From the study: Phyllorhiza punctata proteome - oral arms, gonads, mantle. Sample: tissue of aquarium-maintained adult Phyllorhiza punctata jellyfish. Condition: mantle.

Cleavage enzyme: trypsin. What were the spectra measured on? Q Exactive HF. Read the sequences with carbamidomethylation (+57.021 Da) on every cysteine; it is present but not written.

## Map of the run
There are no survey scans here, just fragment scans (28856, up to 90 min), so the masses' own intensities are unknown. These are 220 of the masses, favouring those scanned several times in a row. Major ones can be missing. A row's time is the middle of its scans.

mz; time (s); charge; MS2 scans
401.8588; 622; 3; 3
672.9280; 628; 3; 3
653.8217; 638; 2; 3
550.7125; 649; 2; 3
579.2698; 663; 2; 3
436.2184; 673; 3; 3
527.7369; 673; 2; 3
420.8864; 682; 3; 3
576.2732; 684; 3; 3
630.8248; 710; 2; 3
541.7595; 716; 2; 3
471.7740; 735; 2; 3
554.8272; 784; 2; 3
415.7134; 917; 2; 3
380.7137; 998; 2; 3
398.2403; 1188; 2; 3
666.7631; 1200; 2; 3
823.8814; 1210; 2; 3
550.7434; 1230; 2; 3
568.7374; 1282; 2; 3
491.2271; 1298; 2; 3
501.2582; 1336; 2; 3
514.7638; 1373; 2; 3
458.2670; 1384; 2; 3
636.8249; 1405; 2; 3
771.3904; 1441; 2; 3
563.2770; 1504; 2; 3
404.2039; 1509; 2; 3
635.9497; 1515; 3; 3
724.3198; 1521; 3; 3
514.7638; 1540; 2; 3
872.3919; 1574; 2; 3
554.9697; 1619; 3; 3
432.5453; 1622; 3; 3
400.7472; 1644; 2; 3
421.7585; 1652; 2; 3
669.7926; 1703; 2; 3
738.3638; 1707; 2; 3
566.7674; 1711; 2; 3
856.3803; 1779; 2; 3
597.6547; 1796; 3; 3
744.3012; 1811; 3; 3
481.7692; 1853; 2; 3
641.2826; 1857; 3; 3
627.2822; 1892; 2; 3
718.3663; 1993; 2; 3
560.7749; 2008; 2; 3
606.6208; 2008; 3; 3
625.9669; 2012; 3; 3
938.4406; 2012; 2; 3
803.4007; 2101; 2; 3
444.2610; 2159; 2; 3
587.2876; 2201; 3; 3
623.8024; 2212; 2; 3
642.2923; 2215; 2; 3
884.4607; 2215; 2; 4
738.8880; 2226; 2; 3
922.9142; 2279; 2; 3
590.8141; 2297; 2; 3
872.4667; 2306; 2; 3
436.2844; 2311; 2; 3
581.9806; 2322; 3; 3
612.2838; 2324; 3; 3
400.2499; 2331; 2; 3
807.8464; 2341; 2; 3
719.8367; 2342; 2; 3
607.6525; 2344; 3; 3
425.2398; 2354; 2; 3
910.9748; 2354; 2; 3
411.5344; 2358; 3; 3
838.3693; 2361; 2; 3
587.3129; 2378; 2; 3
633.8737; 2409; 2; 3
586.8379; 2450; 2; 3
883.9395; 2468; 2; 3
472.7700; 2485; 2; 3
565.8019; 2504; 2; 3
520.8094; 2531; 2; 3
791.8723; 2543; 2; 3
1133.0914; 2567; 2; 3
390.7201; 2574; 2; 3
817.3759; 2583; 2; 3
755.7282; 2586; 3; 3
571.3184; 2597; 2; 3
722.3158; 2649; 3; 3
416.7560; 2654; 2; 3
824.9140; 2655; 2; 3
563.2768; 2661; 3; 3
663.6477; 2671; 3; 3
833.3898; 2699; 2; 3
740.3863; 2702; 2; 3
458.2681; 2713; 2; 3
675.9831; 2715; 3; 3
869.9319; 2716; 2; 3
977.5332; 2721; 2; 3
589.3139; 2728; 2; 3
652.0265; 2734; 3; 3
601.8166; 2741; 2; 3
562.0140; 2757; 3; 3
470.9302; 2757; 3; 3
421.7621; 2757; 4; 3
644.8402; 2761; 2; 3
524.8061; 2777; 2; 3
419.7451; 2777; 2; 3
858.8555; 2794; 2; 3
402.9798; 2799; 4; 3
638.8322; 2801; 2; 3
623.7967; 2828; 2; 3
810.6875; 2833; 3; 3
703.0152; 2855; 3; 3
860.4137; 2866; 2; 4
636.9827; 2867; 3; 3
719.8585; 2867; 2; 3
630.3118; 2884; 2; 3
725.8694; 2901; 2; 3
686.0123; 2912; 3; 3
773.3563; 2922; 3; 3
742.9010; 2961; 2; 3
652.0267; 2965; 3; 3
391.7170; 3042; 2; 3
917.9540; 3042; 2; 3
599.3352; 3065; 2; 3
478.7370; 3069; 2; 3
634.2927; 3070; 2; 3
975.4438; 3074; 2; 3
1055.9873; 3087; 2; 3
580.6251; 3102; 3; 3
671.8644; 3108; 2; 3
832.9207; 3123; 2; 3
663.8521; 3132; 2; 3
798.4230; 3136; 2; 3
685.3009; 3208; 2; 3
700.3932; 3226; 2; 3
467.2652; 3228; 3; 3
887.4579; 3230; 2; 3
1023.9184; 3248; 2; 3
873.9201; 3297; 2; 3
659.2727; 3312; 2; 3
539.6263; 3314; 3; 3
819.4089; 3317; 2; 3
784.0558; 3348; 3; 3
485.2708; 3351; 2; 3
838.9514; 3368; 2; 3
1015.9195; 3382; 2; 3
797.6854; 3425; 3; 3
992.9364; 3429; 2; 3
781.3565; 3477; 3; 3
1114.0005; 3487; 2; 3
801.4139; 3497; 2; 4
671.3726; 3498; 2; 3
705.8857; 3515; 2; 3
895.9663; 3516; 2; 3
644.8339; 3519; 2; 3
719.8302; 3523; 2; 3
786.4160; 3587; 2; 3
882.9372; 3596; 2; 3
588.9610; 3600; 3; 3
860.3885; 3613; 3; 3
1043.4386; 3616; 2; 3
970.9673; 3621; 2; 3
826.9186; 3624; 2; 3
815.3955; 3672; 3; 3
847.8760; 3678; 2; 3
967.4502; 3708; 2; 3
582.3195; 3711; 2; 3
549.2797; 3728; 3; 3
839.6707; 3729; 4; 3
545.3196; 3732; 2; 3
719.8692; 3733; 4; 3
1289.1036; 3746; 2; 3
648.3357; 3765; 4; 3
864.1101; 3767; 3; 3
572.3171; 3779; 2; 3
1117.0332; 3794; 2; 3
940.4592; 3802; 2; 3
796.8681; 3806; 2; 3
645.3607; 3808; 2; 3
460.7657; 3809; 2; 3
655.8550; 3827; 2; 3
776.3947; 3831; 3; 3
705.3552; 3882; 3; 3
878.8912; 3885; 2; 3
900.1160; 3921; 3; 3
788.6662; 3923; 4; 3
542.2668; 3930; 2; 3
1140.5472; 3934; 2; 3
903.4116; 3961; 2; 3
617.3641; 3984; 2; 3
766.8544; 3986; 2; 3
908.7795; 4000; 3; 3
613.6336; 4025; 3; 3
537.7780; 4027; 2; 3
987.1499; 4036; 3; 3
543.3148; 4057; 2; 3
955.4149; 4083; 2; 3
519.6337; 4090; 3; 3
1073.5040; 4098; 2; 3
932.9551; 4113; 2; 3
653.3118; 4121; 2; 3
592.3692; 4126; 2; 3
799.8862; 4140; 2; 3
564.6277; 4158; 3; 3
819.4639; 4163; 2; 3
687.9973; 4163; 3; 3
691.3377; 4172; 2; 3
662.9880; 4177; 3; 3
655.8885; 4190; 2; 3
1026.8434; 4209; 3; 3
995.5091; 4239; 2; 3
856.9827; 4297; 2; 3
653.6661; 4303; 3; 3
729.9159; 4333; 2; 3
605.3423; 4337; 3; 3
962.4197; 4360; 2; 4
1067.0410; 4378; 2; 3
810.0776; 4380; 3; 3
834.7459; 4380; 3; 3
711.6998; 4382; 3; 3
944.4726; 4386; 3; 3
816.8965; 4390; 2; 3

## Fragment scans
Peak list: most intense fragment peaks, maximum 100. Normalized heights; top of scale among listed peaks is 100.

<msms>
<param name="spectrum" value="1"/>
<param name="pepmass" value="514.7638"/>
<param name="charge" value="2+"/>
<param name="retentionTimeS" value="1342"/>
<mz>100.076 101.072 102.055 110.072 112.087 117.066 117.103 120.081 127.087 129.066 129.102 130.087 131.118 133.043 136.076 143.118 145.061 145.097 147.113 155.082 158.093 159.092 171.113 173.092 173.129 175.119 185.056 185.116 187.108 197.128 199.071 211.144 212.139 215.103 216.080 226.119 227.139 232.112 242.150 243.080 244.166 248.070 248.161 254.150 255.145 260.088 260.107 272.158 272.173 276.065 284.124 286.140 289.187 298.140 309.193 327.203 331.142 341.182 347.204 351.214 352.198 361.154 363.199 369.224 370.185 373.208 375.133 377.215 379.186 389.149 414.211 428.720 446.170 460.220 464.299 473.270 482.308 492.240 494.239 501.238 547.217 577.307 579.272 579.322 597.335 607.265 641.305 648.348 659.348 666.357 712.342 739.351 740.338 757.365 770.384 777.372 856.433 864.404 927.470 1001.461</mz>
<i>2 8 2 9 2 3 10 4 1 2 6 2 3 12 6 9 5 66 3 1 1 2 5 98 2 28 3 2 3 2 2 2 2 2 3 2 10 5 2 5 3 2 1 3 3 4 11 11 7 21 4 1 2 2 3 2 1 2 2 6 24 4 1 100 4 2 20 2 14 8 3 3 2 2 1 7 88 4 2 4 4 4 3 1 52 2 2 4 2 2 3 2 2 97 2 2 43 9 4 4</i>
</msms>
Ion assignments:
mz,ion
175.119,y1
272.173,y2
369.224,y3
482.308,y4
597.335,y5
379.186,y6^2
856.433,y7
428.720,y7^2
927.470,y8
173.092,b2
272.158,b3
547.217,b5
158.093,y1-NH3
255.145,y2-NH3
351.214,y3-H2O
352.198,y3-NH3
464.299,y4-H2O
579.322,y5-H2O
740.338,y6-NH3
370.185,y6-H2O^2
155.082,b2-H2O
254.150,b3-H2O
739.351,b7-H2O
145.097,a2
244.166,a3
143.118,int. AV-CO
171.113,int. AV
211.144,int. IP
232.112,int. VC-CO
248.070,int. CD-CO
260.107,int. VC
276.065,int. CD
331.142,int. AVC
375.133,int. VCD
389.149,int. CDI
446.170,int. AVCD
112.087,immonium R-NH3
133.043,immonium C(cam)
Assignment: TAVCDIPPR
Match probability: 0.99
Other possibilities: none

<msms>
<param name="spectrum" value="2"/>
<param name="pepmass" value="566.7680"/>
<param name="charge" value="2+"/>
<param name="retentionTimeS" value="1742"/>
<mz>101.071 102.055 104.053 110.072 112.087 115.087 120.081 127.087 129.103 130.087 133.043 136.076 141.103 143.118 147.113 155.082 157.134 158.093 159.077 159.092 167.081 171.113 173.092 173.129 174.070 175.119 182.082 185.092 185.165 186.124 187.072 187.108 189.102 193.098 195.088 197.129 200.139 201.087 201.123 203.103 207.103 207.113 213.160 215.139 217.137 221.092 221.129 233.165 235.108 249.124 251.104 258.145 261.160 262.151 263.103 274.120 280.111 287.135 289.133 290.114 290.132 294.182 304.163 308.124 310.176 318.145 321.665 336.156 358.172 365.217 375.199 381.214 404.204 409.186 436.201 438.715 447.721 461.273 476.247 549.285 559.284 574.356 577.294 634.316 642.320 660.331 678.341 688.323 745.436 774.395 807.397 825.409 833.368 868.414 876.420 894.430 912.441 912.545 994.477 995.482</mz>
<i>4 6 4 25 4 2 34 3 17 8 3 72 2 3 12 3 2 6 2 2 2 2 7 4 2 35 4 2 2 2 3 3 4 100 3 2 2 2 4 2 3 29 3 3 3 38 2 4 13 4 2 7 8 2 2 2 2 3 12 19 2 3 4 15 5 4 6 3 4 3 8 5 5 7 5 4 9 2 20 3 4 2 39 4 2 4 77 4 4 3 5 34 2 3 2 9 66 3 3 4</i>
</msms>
Ion assignments:
mz,ion
175.119,y1
304.163,y2
375.199,y3
476.247,y4
577.294,y5
678.341,y6
825.409,y7
912.441,y8
221.092,b2
308.124,b3
158.093,y1-NH3
287.135,y2-NH3
358.172,y3-NH3
559.284,y5-H2O
660.331,y6-H2O
807.397,y7-H2O
404.204,y7-H2O^2
894.430,y8-H2O
447.721,y8-H2O^2
290.114,b3-H2O
193.098,a2
155.082,int. TA-H2O
173.092,int. TA
185.092,int. TT-H2O
201.087,int. AE
203.103,int. TT
207.113,int. SF-CO
221.129,int. FT-CO
235.108,int. SF
249.124,int. FT
251.104,int. YS
318.145,int. SFT-H2O
336.156,int. SFT
102.055,immonium E
112.087,immonium R-NH3
120.081,immonium F
136.076,immonium Y
Assignment: GYSFTTTAER
Match probability: 0.99
Other possibilities: none

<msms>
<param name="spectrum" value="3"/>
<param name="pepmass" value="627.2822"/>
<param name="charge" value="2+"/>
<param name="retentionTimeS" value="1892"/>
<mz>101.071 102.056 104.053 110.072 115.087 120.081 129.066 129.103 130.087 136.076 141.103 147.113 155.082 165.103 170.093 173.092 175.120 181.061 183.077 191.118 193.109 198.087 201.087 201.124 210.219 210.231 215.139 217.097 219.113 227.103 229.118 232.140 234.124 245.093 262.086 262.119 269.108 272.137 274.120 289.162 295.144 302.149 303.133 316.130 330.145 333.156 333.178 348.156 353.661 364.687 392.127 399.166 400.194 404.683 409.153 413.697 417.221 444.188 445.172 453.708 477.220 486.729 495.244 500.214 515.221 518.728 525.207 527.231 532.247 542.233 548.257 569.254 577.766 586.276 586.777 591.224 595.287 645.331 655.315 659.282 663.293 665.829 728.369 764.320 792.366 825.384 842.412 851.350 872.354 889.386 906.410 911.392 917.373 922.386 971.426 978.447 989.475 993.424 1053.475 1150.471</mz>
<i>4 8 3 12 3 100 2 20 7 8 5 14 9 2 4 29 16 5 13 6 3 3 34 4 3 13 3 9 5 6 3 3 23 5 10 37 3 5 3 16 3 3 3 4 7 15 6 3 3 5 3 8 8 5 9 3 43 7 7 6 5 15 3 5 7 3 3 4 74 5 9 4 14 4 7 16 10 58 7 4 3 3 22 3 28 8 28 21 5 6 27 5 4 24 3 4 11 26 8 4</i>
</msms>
Ion assignments:
mz,ion
175.120,y1
289.162,y2
417.221,y3
532.247,y4
645.331,y5
792.366,y6
906.410,y7
453.708,y7^2
1053.475,y8
201.087,b2
348.156,b3
272.137,y2-NH3
400.194,y3-NH3
515.221,y4-NH3
728.369,y6-CH4SO
842.412,y7-CH4SO
889.386,y7-NH3
989.475,y8-CH4SO
518.728,y8-NH3^2
183.077,b2-H2O
330.145,b3-H2O
444.188,b4-H2O
445.172,b4-NH3
591.224,b5-H2O
102.056,a1
173.092,a2
595.287,p-CH4SO^2
191.118,int. AF-CO
201.124,int. ID-CO
219.113,int. AF
229.118,int. ID
234.124,int. FN-CO
262.086,int. NM[Oxidation]
262.119,int. FN
333.156,int. AFN
409.153,int. FNM[Oxidation]
101.071,immonium Q
104.053,immonium M
120.081,immonium F
Assignment: EAFNM[Oxidation]IDQNR
Match probability: 0.99
Other possibilities: none

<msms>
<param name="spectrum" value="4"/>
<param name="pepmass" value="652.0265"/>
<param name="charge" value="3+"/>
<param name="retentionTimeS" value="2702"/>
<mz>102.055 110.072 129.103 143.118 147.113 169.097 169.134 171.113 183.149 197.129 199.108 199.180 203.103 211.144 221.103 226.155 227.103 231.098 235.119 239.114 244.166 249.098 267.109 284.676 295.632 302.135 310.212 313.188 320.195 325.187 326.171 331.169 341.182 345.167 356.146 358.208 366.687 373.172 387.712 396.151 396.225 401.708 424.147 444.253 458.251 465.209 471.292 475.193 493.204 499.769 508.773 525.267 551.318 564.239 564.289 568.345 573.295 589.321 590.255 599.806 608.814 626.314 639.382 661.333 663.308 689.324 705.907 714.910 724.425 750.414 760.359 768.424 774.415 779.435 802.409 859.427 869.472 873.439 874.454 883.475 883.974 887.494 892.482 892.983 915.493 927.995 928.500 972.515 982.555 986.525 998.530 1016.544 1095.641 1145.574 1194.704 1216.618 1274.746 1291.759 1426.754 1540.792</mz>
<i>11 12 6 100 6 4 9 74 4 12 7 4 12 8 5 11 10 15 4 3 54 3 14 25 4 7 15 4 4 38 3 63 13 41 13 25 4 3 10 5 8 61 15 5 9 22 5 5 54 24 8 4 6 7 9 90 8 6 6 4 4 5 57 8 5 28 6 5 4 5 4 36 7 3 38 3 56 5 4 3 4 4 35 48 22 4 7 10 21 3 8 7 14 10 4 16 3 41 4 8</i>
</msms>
Ion assignments:
mz,ion
147.113,y1
244.166,y2
358.208,y3
471.292,y4
568.345,y5
284.676,y5^2
639.382,y6
320.195,y6^2
768.424,y7
869.472,y8
982.555,y9
1095.641,y10
1194.704,y11
1291.759,y12
714.910,y13^2
779.435,y14^2
892.482,y16^2
927.995,y17^2
171.113,b2
663.308,b6
760.359,b7
859.427,b8
972.515,b9
129.103,y1-H2O
226.155,y2-H2O
341.182,y3-NH3
551.318,y5-NH3
750.414,y7-H2O
1274.746,y12-NH3
705.907,y13-H2O^2
883.475,y16-H2O^2
883.974,y16-NH3^2
143.118,a2
169.097,int. AP
169.134,int. PV-CO
183.149,int. PL-CO
197.129,int. PV
199.108,int. PE-CO
203.103,int. TE-CO
211.144,int. PL
227.103,int. PE
231.098,int. TE
235.119,int. HP
239.114,int. EH-CO
249.098,int. EH-H2O
267.109,int. EH
302.135,int. TEA
310.212,int. PVL
325.187,int. PLN
356.146,int. PEE
396.151,int. EEH
396.225,int. APLN
493.204,int. PEEH
590.255,int. PEEHP
689.324,int. PEEHPV
102.055,immonium E
110.072,immonium H
892.983,y16^2 iso1
928.500,y17^2 iso1
Assignment: VAPEEHPVLLTEAPLNPK
Match probability: 0.99
Other possibilities: none

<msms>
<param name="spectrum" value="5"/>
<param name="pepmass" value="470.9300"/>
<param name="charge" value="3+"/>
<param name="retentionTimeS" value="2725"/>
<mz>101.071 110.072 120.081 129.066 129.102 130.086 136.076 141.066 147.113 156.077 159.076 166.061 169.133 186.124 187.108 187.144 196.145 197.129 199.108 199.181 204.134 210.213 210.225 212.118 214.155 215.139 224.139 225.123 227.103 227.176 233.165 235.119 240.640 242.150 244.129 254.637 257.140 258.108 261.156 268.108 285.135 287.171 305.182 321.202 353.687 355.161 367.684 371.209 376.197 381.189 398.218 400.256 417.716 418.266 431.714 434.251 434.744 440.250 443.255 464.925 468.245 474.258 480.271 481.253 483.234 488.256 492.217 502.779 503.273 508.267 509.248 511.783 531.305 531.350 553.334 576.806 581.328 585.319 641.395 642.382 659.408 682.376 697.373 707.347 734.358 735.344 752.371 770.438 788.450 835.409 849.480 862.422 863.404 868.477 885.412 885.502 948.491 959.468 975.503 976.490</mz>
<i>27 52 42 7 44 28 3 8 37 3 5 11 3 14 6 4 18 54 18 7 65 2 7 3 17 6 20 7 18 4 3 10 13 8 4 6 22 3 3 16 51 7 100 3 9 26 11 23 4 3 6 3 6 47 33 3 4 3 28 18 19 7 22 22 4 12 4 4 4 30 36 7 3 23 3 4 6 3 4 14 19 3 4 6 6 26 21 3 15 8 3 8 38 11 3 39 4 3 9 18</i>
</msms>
Ion assignments:
mz,ion
147.113,y1
204.134,y2
305.182,y3
418.266,y4
531.350,y5
659.408,y6
788.450,y7
885.502,y8
443.255,y8^2
511.783,y9^2
585.319,y10^2
242.150,b2
752.371,b6
129.102,y1-H2O
130.086,y1-NH3
186.124,y2-H2O
187.108,y2-NH3
287.171,y3-H2O
400.256,y4-H2O
641.395,y6-H2O
642.382,y6-NH3
321.202,y6-H2O^2
770.438,y7-H2O
868.477,y8-NH3
434.251,y8-H2O^2
434.744,y8-NH3^2
502.779,y9-H2O^2
503.273,y9-NH3^2
576.806,y10-NH3^2
224.139,b2-H2O
225.123,b2-NH3
371.209,b3-H2O
508.267,b4-H2O
509.248,b4-NH3
254.637,b4-H2O^2
734.358,b6-H2O
735.344,b6-NH3
367.684,b6-H2O^2
862.422,b7-H2O
863.404,b7-NH3
431.714,b7-H2O^2
975.503,b8-H2O
976.490,b8-NH3
488.256,b8-H2O^2
101.071,a1
214.155,a2
464.925,p-H2O^3
141.066,int. TG-H2O
159.076,int. TG
187.144,int. IT-CO
197.129,int. IT-H2O
199.108,int. PE-CO
199.181,int. LI-CO
215.139,int. IT
227.103,int. PE
227.176,int. LI
235.119,int. HP
257.140,int. FH-CO
258.108,int. EQ
285.135,int. FH
355.161,int. PEQ
398.218,int. LFH
468.245,int. PEQL
492.217,int. HPEQ
581.328,int. PEQLI
682.376,int. PEQLIT
110.072,immonium H
120.081,immonium F
Assignment: QLFHPEQLITGK
Match probability: 0.95
Other possibilities: none

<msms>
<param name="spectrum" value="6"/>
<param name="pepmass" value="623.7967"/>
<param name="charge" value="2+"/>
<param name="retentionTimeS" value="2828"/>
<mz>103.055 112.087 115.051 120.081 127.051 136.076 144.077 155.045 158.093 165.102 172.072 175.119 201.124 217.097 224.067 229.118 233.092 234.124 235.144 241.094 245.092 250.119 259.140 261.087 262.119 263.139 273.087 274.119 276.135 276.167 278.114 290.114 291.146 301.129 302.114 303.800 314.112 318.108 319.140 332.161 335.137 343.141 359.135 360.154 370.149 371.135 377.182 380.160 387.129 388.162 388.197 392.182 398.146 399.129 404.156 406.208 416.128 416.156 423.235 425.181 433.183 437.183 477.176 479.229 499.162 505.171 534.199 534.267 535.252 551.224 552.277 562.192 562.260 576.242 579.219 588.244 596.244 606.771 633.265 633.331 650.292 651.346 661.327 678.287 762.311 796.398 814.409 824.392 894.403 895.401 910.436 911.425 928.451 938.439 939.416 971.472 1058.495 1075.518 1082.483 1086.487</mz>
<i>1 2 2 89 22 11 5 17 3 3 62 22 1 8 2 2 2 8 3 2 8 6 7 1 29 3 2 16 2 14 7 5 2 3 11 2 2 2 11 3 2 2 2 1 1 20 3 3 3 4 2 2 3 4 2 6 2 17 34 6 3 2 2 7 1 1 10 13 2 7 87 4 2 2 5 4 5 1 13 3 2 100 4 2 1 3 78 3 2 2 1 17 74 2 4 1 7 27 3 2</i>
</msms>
Ion assignments:
mz,ion
175.119,y1
276.167,y2
423.235,y3
552.277,y4
651.346,y5
814.409,y6
928.451,y7
1075.518,y8
172.072,b2
319.140,b3
433.183,b4
596.244,b5
158.093,y1-NH3
259.140,y2-NH3
406.208,y3-NH3
534.267,y4-H2O
535.252,y4-NH3
633.331,y5-H2O
796.398,y6-H2O
910.436,y7-H2O
911.425,y7-NH3
1058.495,y8-NH3
155.045,b2-NH3
301.129,b3-H2O
302.114,b3-NH3
416.156,b4-NH3
579.219,b5-NH3
678.287,b6-NH3
144.077,a2
291.146,a3
201.124,int. VE-CO
229.118,int. VE
234.124,int. NF-CO
235.144,int. YV-CO
250.119,int. NY-CO
262.119,int. NF
263.139,int. YV
278.114,int. NY
377.182,int. NYV
392.182,int. YVE
425.181,int. FNY
112.087,immonium R-NH3
120.081,immonium F
136.076,immonium Y
Assignment: GNFNYVEFTR
Match probability: 0.99
Other possibilities: none

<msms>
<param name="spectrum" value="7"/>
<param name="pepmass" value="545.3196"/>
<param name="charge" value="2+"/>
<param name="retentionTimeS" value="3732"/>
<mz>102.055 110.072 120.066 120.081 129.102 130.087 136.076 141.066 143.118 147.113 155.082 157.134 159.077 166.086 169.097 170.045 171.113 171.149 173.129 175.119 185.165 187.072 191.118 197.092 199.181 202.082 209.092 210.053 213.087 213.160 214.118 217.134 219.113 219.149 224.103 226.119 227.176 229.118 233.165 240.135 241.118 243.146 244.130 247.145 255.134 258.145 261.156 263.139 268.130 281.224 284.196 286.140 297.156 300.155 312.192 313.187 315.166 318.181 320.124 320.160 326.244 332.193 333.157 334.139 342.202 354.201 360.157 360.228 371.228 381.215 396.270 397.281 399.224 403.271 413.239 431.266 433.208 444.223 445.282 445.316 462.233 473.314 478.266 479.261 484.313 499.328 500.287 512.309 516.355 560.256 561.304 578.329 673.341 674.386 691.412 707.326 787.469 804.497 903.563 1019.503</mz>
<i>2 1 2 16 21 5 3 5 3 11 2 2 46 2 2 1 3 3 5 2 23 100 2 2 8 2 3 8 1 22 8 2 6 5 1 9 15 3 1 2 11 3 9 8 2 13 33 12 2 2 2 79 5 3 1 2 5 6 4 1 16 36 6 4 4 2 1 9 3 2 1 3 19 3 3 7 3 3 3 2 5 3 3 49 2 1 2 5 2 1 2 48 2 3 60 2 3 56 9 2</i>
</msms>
Ion assignments:
mz,ion
147.113,y1
261.156,y2
332.193,y3
479.261,y4
578.329,y5
691.412,y6
804.497,y7
903.563,y8
187.072,b2
286.140,b3
399.224,b4
512.309,b5
129.102,y1-H2O
130.087,y1-NH3
243.146,y2-H2O
244.130,y2-NH3
315.166,y3-NH3
462.233,y4-NH3
561.304,y5-NH3
674.386,y6-NH3
787.469,y7-NH3
268.130,b3-H2O
381.215,b4-H2O
159.077,a2
258.145,a3
371.228,a4
484.313,a5
143.118,int. AV-CO
171.113,int. AV
185.165,int. VL-CO
191.118,int. FA-CO
199.181,int. LL-CO
213.160,int. VL
219.113,int. FA
219.149,int. VF-CO
227.176,int. LL
247.145,int. VF
284.196,int. AVL
318.181,int. VFA
326.244,int. VLL
333.157,int. FAN
360.228,int. LVF
397.281,int. AVLL
431.266,int. LVFA
473.314,int. LLVF
120.081,immonium F
Assignment: DAVLLVFANK
Match probability: 0.99
Other possibilities: none

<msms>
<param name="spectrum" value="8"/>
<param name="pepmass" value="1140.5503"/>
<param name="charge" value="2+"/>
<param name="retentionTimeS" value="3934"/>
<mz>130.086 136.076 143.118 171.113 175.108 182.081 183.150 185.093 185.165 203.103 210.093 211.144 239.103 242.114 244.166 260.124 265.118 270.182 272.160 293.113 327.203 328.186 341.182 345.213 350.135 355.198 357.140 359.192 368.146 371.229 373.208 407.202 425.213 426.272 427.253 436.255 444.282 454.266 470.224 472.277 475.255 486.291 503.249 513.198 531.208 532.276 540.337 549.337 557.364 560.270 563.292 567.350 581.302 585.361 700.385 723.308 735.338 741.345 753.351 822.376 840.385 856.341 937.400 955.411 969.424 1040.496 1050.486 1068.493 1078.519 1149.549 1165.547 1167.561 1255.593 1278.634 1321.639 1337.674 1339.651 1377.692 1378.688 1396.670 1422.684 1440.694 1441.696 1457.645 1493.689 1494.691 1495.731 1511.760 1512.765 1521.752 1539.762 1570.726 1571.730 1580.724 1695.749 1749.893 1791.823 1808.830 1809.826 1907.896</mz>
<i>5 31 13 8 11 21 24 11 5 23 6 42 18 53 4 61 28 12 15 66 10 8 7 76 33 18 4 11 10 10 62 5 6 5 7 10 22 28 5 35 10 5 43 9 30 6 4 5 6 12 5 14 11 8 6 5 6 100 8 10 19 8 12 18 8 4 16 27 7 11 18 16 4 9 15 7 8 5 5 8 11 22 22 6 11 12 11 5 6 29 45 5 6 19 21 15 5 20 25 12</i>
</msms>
Ion assignments:
mz,ion
182.081,y1
239.103,y2
368.146,y3
531.208,y4
741.345,y6
1078.519,y9
1165.547,y10
1321.639,y12
1493.689,y14
1580.724,y15
1695.749,y16
1808.830,y17
1907.896,y18
203.103,b2
260.124,b3
373.208,b4
472.277,b5
585.361,b6
700.385,b7
1339.651,b14
1440.694,b15
1539.762,b16
1749.893,b18
350.135,y3-H2O
513.198,y4-H2O
185.093,b2-H2O
242.114,b3-H2O
355.198,b4-H2O
454.266,b5-H2O
567.350,b6-H2O
1422.684,b15-H2O
1521.752,b16-H2O
175.108,a2
345.213,a4
444.282,a5
557.364,a6
1511.760,a16
143.118,int. GI-CO
171.113,int. GI
183.150,int. PI-CO
211.144,int. PI
265.118,int. YE-CO
270.182,int. GIV
272.160,int. TGI
293.113,int. YE
328.186,int. VLD
371.229,int. TGIV
425.213,int. VSHT
503.249,int. PIYE
560.270,int. PIYEG
136.076,immonium Y
1441.696,b15 iso1
1494.691,y14 iso1
1512.765,a16 iso1
1809.826,y17 iso1
Assignment: TTGIVLDSGDGVSHTVPIYEGY
Match probability: 0.50
Other possibilities: TTGLVLDSGDGVSHTVPIYEGY 0.50
Leucine and isoleucine cannot be told apart here.

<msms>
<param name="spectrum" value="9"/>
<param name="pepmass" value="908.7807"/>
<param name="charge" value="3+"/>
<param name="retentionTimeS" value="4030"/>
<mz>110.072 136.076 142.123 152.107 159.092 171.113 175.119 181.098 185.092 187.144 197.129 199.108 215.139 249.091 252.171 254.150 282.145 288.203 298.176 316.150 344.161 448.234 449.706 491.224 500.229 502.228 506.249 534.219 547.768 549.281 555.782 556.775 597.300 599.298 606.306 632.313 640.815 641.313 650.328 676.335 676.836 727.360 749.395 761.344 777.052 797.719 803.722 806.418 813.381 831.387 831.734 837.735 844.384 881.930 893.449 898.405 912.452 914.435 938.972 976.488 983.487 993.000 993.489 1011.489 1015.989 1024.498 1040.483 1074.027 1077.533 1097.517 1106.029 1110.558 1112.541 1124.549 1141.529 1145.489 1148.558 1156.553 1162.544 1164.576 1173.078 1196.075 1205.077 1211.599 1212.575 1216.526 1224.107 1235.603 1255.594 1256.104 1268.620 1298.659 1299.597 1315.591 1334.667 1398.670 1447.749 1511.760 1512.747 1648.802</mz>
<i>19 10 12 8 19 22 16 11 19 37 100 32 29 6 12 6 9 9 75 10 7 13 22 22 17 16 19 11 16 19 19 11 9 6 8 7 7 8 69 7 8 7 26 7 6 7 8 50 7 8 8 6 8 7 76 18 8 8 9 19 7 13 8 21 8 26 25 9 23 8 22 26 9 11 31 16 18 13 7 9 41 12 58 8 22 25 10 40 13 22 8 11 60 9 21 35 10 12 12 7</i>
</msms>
Ion assignments:
mz,ion
175.119,y1
288.203,y2
448.234,y3
549.281,y4
650.328,y5
749.395,y6
806.418,y7
893.449,y8
1040.483,y9
1141.529,y10
1212.575,y11
1299.597,y12
1398.670,y13
1511.760,y14
1648.802,y15
881.930,y16^2
1024.498,y19^2
1106.029,y20^2
1156.553,y21^2
1205.077,y22^2
803.722,y22^3
1255.594,y23^2
215.139,b2
632.313,y5-H2O
976.488,y9-CH4SO
1077.533,y10-CH4SO
1235.603,y12-CH4SO
1334.667,y13-CH4SO
1447.749,y14-CH4SO
1015.989,y19-NH3^2
1074.027,y20-CH4SO^2
1097.517,y20-NH3^2
1124.549,y21-CH4SO^2
1173.078,y22-CH4SO^2
1196.075,y22-H2O^2
197.129,b2-H2O
298.176,b3-H2O
831.387,b8-H2O
187.144,a2
171.113,int. TP-CO
181.098,int. TP-H2O
199.108,int. TP
249.091,int. TM[Oxidation]
534.219,int. PTYGD
110.072,immonium H
136.076,immonium Y
1256.104,y23^2 iso1
Assignment: LTTPTYGDLNHLVSATM[Oxidation]SGVTTCLR
Match probability: 0.98
Other possibilities: none

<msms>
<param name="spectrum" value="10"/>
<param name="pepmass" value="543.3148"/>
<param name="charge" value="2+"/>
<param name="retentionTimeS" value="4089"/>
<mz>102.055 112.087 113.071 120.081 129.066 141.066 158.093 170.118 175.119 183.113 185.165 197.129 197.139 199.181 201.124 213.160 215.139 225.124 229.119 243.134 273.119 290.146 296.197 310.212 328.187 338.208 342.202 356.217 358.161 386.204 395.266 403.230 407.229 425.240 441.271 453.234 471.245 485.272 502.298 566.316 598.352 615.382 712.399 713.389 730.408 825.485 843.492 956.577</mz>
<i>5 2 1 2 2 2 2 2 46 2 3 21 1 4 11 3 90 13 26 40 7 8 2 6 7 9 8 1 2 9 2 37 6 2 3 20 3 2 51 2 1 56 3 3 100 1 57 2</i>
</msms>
Ion assignments:
mz,ion
175.119,y1
290.146,y2
403.230,y3
502.298,y4
615.382,y5
730.408,y6
843.492,y7
956.577,y8
243.134,b2
356.217,b3
471.245,b4
158.093,y1-NH3
273.119,y2-NH3
386.204,y3-NH3
485.272,y4-NH3
598.352,y5-NH3
712.399,y6-H2O
713.389,y6-NH3
825.485,y7-H2O
225.124,b2-H2O
338.208,b3-H2O
453.234,b4-H2O
566.316,b5-H2O
102.055,a1
215.139,a2
185.165,int. LV-CO
201.124,int. ID-CO
213.160,int. LV
229.119,int. ID
328.187,int. DLV
342.202,int. IID
441.271,int. IDLV
112.087,immonium R-NH3
Assignment: EIIDLVLDR
Match probability: 0.50
Other possibilities: ELIDLVLDR 0.50
Leucine and isoleucine cannot be told apart here.

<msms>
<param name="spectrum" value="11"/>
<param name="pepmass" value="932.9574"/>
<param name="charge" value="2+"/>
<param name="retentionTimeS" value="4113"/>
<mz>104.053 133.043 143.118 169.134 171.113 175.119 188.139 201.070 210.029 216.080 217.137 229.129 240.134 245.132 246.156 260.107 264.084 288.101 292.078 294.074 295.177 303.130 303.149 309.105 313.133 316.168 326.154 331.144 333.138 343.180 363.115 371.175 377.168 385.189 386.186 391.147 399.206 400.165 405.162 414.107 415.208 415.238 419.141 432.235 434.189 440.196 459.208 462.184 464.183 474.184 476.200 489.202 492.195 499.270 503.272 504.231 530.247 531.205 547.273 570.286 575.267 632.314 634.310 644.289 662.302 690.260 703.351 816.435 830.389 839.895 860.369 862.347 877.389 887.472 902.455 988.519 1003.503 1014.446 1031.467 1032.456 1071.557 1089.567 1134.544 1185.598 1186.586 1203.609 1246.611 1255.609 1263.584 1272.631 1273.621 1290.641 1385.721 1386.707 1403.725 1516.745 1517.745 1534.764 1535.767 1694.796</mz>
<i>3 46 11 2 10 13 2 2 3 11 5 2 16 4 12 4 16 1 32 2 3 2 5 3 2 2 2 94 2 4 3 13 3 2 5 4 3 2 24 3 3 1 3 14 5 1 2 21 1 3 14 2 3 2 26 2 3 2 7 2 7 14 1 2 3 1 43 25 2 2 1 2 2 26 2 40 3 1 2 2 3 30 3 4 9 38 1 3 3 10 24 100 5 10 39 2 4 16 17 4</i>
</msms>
Ion assignments:
mz,ion
175.119,y1
246.156,y2
432.235,y3
503.272,y4
632.314,y5
703.351,y6
816.435,y7
887.472,y8
988.519,y9
1089.567,y10
1203.609,y11
1290.641,y12
1403.725,y13
1534.764,y14
1694.796,y15
171.113,b2
331.144,b3
462.184,b4
575.267,b5
662.302,b6
877.389,b8
229.129,y2-NH3
415.208,y3-NH3
1071.557,y10-H2O
1185.598,y11-H2O
1186.586,y11-NH3
1272.631,y12-H2O
1273.621,y12-NH3
1385.721,y13-H2O
1386.707,y13-NH3
1516.745,y14-H2O
1517.745,y14-NH3
313.133,b3-H2O
644.289,b6-H2O
860.369,b8-NH3
1031.467,b10-H2O
1032.456,b10-NH3
143.118,a2
303.149,a3
434.189,a4
547.273,a5
217.137,int. ML-CO
245.132,int. ML
260.107,int. VC
264.084,int. CM-CO
292.078,int. CM
303.130,int. SNT
391.147,int. VCM
405.162,int. CML
492.195,int. CMLS
504.231,int. VCML
104.053,immonium M
133.043,immonium C(cam)
1535.767,y14 iso1
Assignment: AVCMLSNTTAIAEAWAR
Match probability: 0.99
Other possibilities: none

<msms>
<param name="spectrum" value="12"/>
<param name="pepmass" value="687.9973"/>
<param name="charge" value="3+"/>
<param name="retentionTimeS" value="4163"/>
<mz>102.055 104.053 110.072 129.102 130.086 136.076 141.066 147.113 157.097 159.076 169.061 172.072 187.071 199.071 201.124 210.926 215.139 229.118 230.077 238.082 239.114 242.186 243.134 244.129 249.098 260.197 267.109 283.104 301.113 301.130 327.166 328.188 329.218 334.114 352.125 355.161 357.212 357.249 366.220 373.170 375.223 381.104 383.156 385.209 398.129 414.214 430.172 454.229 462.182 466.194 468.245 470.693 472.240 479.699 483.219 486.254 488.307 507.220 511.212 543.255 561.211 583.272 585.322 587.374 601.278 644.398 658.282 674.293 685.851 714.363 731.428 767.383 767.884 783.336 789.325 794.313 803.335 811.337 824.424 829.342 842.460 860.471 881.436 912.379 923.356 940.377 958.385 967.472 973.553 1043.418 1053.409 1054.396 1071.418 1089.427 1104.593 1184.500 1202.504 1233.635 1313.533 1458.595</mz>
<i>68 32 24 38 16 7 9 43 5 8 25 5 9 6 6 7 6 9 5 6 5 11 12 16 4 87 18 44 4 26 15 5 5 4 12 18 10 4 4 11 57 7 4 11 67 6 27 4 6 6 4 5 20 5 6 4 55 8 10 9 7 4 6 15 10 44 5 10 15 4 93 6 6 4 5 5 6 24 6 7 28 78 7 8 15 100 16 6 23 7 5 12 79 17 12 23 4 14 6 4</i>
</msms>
Ion assignments:
mz,ion
147.113,y1
260.197,y2
375.223,y3
488.307,y4
587.374,y5
644.398,y6
731.428,y7
366.220,y7^2
860.471,y8
973.553,y9
1104.593,y10
1233.635,y11
685.851,y12^2
767.383,y13^2
881.436,y15^2
187.071,b2
301.113,b3
829.342,b7
958.385,b8
479.699,b8^2
1089.427,b9
1202.504,b10
129.102,y1-H2O
130.086,y1-NH3
242.186,y2-H2O
357.212,y3-H2O
842.460,y8-H2O
169.061,b2-H2O
283.104,b3-H2O
398.129,b4-H2O
511.212,b5-H2O
811.337,b7-H2O
940.377,b8-H2O
470.693,b8-H2O^2
1071.418,b9-H2O
1184.500,b10-H2O
1313.533,b11-H2O
102.055,a1
159.076,a2
157.097,int. GV
172.072,int. GN
201.124,int. DL-CO
215.139,int. IE-CO
229.118,int. DL
230.077,int. ND
239.114,int. HE-CO
243.134,int. IE
244.129,int. SGV
249.098,int. HE-H2O
267.109,int. HE
301.130,int. YH
328.188,int. VID
373.170,int. ESGV
385.209,int. GVID
414.214,int. LYH
430.172,int. YHE
543.255,int. LYHE
561.211,int. YHEM
104.053,immonium M
110.072,immonium H
136.076,immonium Y
767.884,y13^2 iso1
Assignment: EGNDLYHEMIESGVIDLK
Match probability: 0.99
Other possibilities: none

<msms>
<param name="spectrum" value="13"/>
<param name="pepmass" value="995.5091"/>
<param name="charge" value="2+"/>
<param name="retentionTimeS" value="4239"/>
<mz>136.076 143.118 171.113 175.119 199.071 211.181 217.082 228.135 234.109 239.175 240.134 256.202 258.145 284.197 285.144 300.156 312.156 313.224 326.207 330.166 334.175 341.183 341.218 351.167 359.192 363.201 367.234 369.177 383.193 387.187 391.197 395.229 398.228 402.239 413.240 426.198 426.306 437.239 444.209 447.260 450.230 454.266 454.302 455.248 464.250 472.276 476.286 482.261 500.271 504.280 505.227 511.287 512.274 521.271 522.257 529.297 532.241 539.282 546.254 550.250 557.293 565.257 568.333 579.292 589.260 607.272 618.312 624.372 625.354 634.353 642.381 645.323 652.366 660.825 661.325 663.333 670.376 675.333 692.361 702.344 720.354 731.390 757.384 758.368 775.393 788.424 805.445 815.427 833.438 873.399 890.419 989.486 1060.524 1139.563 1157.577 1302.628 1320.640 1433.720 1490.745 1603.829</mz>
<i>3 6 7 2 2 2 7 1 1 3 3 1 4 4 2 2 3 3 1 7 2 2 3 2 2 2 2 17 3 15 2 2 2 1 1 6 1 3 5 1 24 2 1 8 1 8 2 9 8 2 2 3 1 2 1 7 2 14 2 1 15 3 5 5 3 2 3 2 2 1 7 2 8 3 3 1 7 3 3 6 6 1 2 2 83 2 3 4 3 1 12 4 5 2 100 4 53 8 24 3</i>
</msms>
Ion assignments:
mz,ion
175.119,y1
363.201,y3
450.230,y4
565.257,y5
775.393,y7
890.419,y8
989.486,y9
1060.524,y10
1157.577,y11
579.292,y11^2
1320.640,y12
660.825,y12^2
1433.720,y13
1490.745,y14
1603.829,y15
171.113,b2
258.145,b3
387.187,b4
500.271,b5
557.293,b6
670.376,b7
833.438,b8
757.384,y7-H2O
758.368,y7-NH3
873.399,y8-NH3
522.257,y10-NH3^2
1139.563,y11-H2O
1302.628,y12-H2O
240.134,b3-H2O
369.177,b4-H2O
482.261,b5-H2O
539.282,b6-H2O
652.366,b7-H2O
815.427,b8-H2O
143.118,a2
359.192,a4
472.276,a5
529.297,a6
642.381,a7
805.445,a8
199.071,int. SE-H2O
217.082,int. SE
284.197,int. LGI
300.156,int. ELG
312.156,int. VDP
330.166,int. ISE
334.175,int. GIY
383.193,int. PAVD
413.240,int. ELGI
447.260,int. LGIY
136.076,immonium Y
661.325,y12^2 iso1
Assignment: GISELGIYPAVDPLDSTSR
Match probability: 0.99
Other possibilities: none

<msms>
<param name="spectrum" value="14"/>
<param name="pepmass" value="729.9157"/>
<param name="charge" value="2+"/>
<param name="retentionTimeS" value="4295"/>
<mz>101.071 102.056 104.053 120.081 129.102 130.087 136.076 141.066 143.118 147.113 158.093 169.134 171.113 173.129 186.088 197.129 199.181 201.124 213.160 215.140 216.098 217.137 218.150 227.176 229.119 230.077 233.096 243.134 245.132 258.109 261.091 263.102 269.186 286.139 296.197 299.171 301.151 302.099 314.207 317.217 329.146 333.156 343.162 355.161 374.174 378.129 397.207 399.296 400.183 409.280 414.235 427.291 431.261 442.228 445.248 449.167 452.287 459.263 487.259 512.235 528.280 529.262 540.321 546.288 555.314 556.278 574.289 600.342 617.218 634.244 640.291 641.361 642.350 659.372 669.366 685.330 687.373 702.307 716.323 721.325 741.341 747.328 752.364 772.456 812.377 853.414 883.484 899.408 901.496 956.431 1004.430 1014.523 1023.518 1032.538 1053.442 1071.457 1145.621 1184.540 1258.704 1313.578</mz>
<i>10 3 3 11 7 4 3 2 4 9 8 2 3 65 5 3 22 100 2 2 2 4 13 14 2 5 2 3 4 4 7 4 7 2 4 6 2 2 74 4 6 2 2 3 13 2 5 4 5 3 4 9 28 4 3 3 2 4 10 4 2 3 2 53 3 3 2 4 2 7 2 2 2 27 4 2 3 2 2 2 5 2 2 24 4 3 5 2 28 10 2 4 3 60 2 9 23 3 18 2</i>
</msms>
Ion assignments:
mz,ion
147.113,y1
218.150,y2
317.217,y3
431.261,y4
546.288,y5
659.372,y6
772.456,y7
901.496,y8
1032.538,y9
1145.621,y10
1258.704,y11
201.124,b2
314.207,b3
427.291,b4
687.373,b6
129.102,y1-H2O
130.087,y1-NH3
414.235,y4-NH3
529.262,y5-NH3
642.350,y6-NH3
883.484,y8-H2O
1014.523,y9-H2O
296.197,b3-H2O
409.280,b4-H2O
540.321,b5-H2O
669.366,b6-H2O
173.129,a2
399.296,a4
143.118,int. VA-CO
171.113,int. VA
199.181,int. LI-CO
213.160,int. VL
215.140,int. EL-CO
217.137,int. IM-CO
227.176,int. LI
229.119,int. IN[Deamidated]
230.077,int. N[Deamidated]N
233.096,int. ME-CO
243.134,int. EL
245.132,int. IM
261.091,int. ME
329.146,int. N[Deamidated]NV
343.162,int. IN[Deamidated]N
374.174,int. IME
400.183,int. N[Deamidated]NVA
442.228,int. IN[Deamidated]NV
487.259,int. LIME
102.056,immonium E
104.053,immonium M
Assignment: TVLIMELIN[Deamidated]NVAK
Match probability: 0.98
Other possibilities: none

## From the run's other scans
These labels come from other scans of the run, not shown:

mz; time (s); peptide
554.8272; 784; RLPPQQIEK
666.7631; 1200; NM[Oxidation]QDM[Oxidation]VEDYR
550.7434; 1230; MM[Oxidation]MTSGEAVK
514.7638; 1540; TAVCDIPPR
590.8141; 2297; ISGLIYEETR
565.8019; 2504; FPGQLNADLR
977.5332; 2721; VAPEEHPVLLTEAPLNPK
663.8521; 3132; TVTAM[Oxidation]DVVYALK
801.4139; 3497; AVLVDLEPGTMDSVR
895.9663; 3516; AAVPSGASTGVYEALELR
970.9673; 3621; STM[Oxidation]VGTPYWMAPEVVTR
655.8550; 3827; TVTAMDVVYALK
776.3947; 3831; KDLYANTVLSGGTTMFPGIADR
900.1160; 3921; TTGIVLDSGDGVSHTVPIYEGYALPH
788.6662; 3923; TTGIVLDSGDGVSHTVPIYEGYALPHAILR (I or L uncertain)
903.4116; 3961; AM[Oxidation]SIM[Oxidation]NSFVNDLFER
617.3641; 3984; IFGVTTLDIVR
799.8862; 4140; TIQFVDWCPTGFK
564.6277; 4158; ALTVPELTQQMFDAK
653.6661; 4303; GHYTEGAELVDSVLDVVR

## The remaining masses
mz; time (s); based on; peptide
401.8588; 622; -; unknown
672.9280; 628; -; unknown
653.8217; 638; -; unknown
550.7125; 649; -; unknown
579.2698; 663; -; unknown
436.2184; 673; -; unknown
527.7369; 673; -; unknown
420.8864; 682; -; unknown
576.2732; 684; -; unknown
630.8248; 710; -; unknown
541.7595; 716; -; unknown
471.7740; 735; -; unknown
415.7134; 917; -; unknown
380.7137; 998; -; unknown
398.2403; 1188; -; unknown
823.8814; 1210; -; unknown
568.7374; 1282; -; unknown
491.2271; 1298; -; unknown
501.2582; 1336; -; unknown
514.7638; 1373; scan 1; TAVCDIPPR
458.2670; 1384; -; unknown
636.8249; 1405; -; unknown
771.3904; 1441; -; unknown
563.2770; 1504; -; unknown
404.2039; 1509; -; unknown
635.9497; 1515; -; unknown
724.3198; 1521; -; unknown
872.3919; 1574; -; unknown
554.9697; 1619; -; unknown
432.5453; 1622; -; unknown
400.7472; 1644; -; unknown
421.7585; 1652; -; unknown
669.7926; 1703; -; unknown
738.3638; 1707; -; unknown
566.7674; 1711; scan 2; GYSFTTTAER
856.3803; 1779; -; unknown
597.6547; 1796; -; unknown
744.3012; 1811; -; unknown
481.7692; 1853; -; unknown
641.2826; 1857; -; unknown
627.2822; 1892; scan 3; EAFNM[Oxidation]IDQNR
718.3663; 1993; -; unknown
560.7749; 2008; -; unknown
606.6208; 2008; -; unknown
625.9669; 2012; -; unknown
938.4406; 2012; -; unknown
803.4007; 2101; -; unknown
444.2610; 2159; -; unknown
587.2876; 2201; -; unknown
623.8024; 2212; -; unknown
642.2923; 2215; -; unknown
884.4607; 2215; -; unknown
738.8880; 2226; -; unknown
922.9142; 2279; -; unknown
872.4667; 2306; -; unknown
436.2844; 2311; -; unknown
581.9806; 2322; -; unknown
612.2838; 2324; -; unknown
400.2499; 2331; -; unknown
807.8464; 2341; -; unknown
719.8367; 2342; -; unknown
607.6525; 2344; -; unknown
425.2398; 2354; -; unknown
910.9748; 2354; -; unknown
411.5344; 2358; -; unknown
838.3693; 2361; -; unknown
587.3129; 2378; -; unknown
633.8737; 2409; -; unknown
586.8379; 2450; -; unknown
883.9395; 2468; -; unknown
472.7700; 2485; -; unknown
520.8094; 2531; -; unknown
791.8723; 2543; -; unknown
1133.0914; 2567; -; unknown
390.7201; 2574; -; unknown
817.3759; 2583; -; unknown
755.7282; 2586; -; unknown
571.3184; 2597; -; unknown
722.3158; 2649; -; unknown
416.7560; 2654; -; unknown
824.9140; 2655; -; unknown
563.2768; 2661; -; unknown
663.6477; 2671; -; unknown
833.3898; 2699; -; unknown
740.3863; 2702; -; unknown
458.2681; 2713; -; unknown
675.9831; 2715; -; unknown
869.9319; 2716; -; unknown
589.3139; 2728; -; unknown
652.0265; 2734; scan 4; VAPEEHPVLLTEAPLNPK
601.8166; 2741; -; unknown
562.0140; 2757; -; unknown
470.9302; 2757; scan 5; QLFHPEQLITGK
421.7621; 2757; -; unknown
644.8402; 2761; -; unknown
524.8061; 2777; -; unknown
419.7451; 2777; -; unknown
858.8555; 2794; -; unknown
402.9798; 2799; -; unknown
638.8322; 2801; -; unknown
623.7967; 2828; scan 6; GNFNYVEFTR
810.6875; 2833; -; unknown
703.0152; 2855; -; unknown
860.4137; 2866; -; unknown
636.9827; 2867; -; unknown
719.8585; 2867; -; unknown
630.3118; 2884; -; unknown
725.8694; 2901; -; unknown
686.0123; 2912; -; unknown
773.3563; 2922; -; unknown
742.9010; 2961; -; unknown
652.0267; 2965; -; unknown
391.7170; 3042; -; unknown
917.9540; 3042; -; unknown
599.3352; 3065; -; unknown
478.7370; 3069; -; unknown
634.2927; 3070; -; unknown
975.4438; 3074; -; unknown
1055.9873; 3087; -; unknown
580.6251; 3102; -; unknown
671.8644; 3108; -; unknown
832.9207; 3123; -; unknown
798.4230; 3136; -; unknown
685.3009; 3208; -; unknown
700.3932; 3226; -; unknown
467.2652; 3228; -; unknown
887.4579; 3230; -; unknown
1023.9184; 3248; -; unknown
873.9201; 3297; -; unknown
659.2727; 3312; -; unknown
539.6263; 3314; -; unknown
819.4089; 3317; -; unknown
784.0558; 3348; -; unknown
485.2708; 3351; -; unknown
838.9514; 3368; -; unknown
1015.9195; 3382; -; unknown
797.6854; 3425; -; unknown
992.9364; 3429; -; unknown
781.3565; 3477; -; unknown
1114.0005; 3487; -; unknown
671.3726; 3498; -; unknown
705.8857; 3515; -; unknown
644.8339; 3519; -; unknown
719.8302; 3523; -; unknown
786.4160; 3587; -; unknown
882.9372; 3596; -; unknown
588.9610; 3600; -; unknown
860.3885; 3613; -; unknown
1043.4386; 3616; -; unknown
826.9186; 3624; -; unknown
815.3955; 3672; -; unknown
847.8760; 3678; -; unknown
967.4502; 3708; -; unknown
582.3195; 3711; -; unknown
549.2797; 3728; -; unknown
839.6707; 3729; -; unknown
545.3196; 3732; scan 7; DAVLLVFANK
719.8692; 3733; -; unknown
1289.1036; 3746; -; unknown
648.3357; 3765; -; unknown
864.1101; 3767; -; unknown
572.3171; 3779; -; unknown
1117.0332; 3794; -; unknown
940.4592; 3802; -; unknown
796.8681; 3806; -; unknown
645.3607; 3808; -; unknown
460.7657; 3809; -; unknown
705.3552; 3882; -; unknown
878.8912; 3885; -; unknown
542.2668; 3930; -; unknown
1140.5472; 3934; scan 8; TTGIVLDSGDGVSHTVPIYEGY (I or L uncertain)
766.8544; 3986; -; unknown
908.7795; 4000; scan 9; LTTPTYGDLNHLVSATM[Oxidation]SGVTTCLR
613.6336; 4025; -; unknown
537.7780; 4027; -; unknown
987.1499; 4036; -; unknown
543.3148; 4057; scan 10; EIIDLVLDR (I or L uncertain)
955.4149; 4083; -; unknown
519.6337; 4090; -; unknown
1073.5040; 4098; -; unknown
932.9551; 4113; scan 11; AVCMLSNTTAIAEAWAR
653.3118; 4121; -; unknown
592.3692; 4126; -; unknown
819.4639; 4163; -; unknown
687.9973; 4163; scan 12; EGNDLYHEMIESGVIDLK
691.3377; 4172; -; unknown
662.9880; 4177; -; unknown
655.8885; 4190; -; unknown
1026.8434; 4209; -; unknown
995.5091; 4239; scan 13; GISELGIYPAVDPLDSTSR
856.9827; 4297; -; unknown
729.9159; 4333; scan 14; TVLIMELIN[Deamidated]NVAK
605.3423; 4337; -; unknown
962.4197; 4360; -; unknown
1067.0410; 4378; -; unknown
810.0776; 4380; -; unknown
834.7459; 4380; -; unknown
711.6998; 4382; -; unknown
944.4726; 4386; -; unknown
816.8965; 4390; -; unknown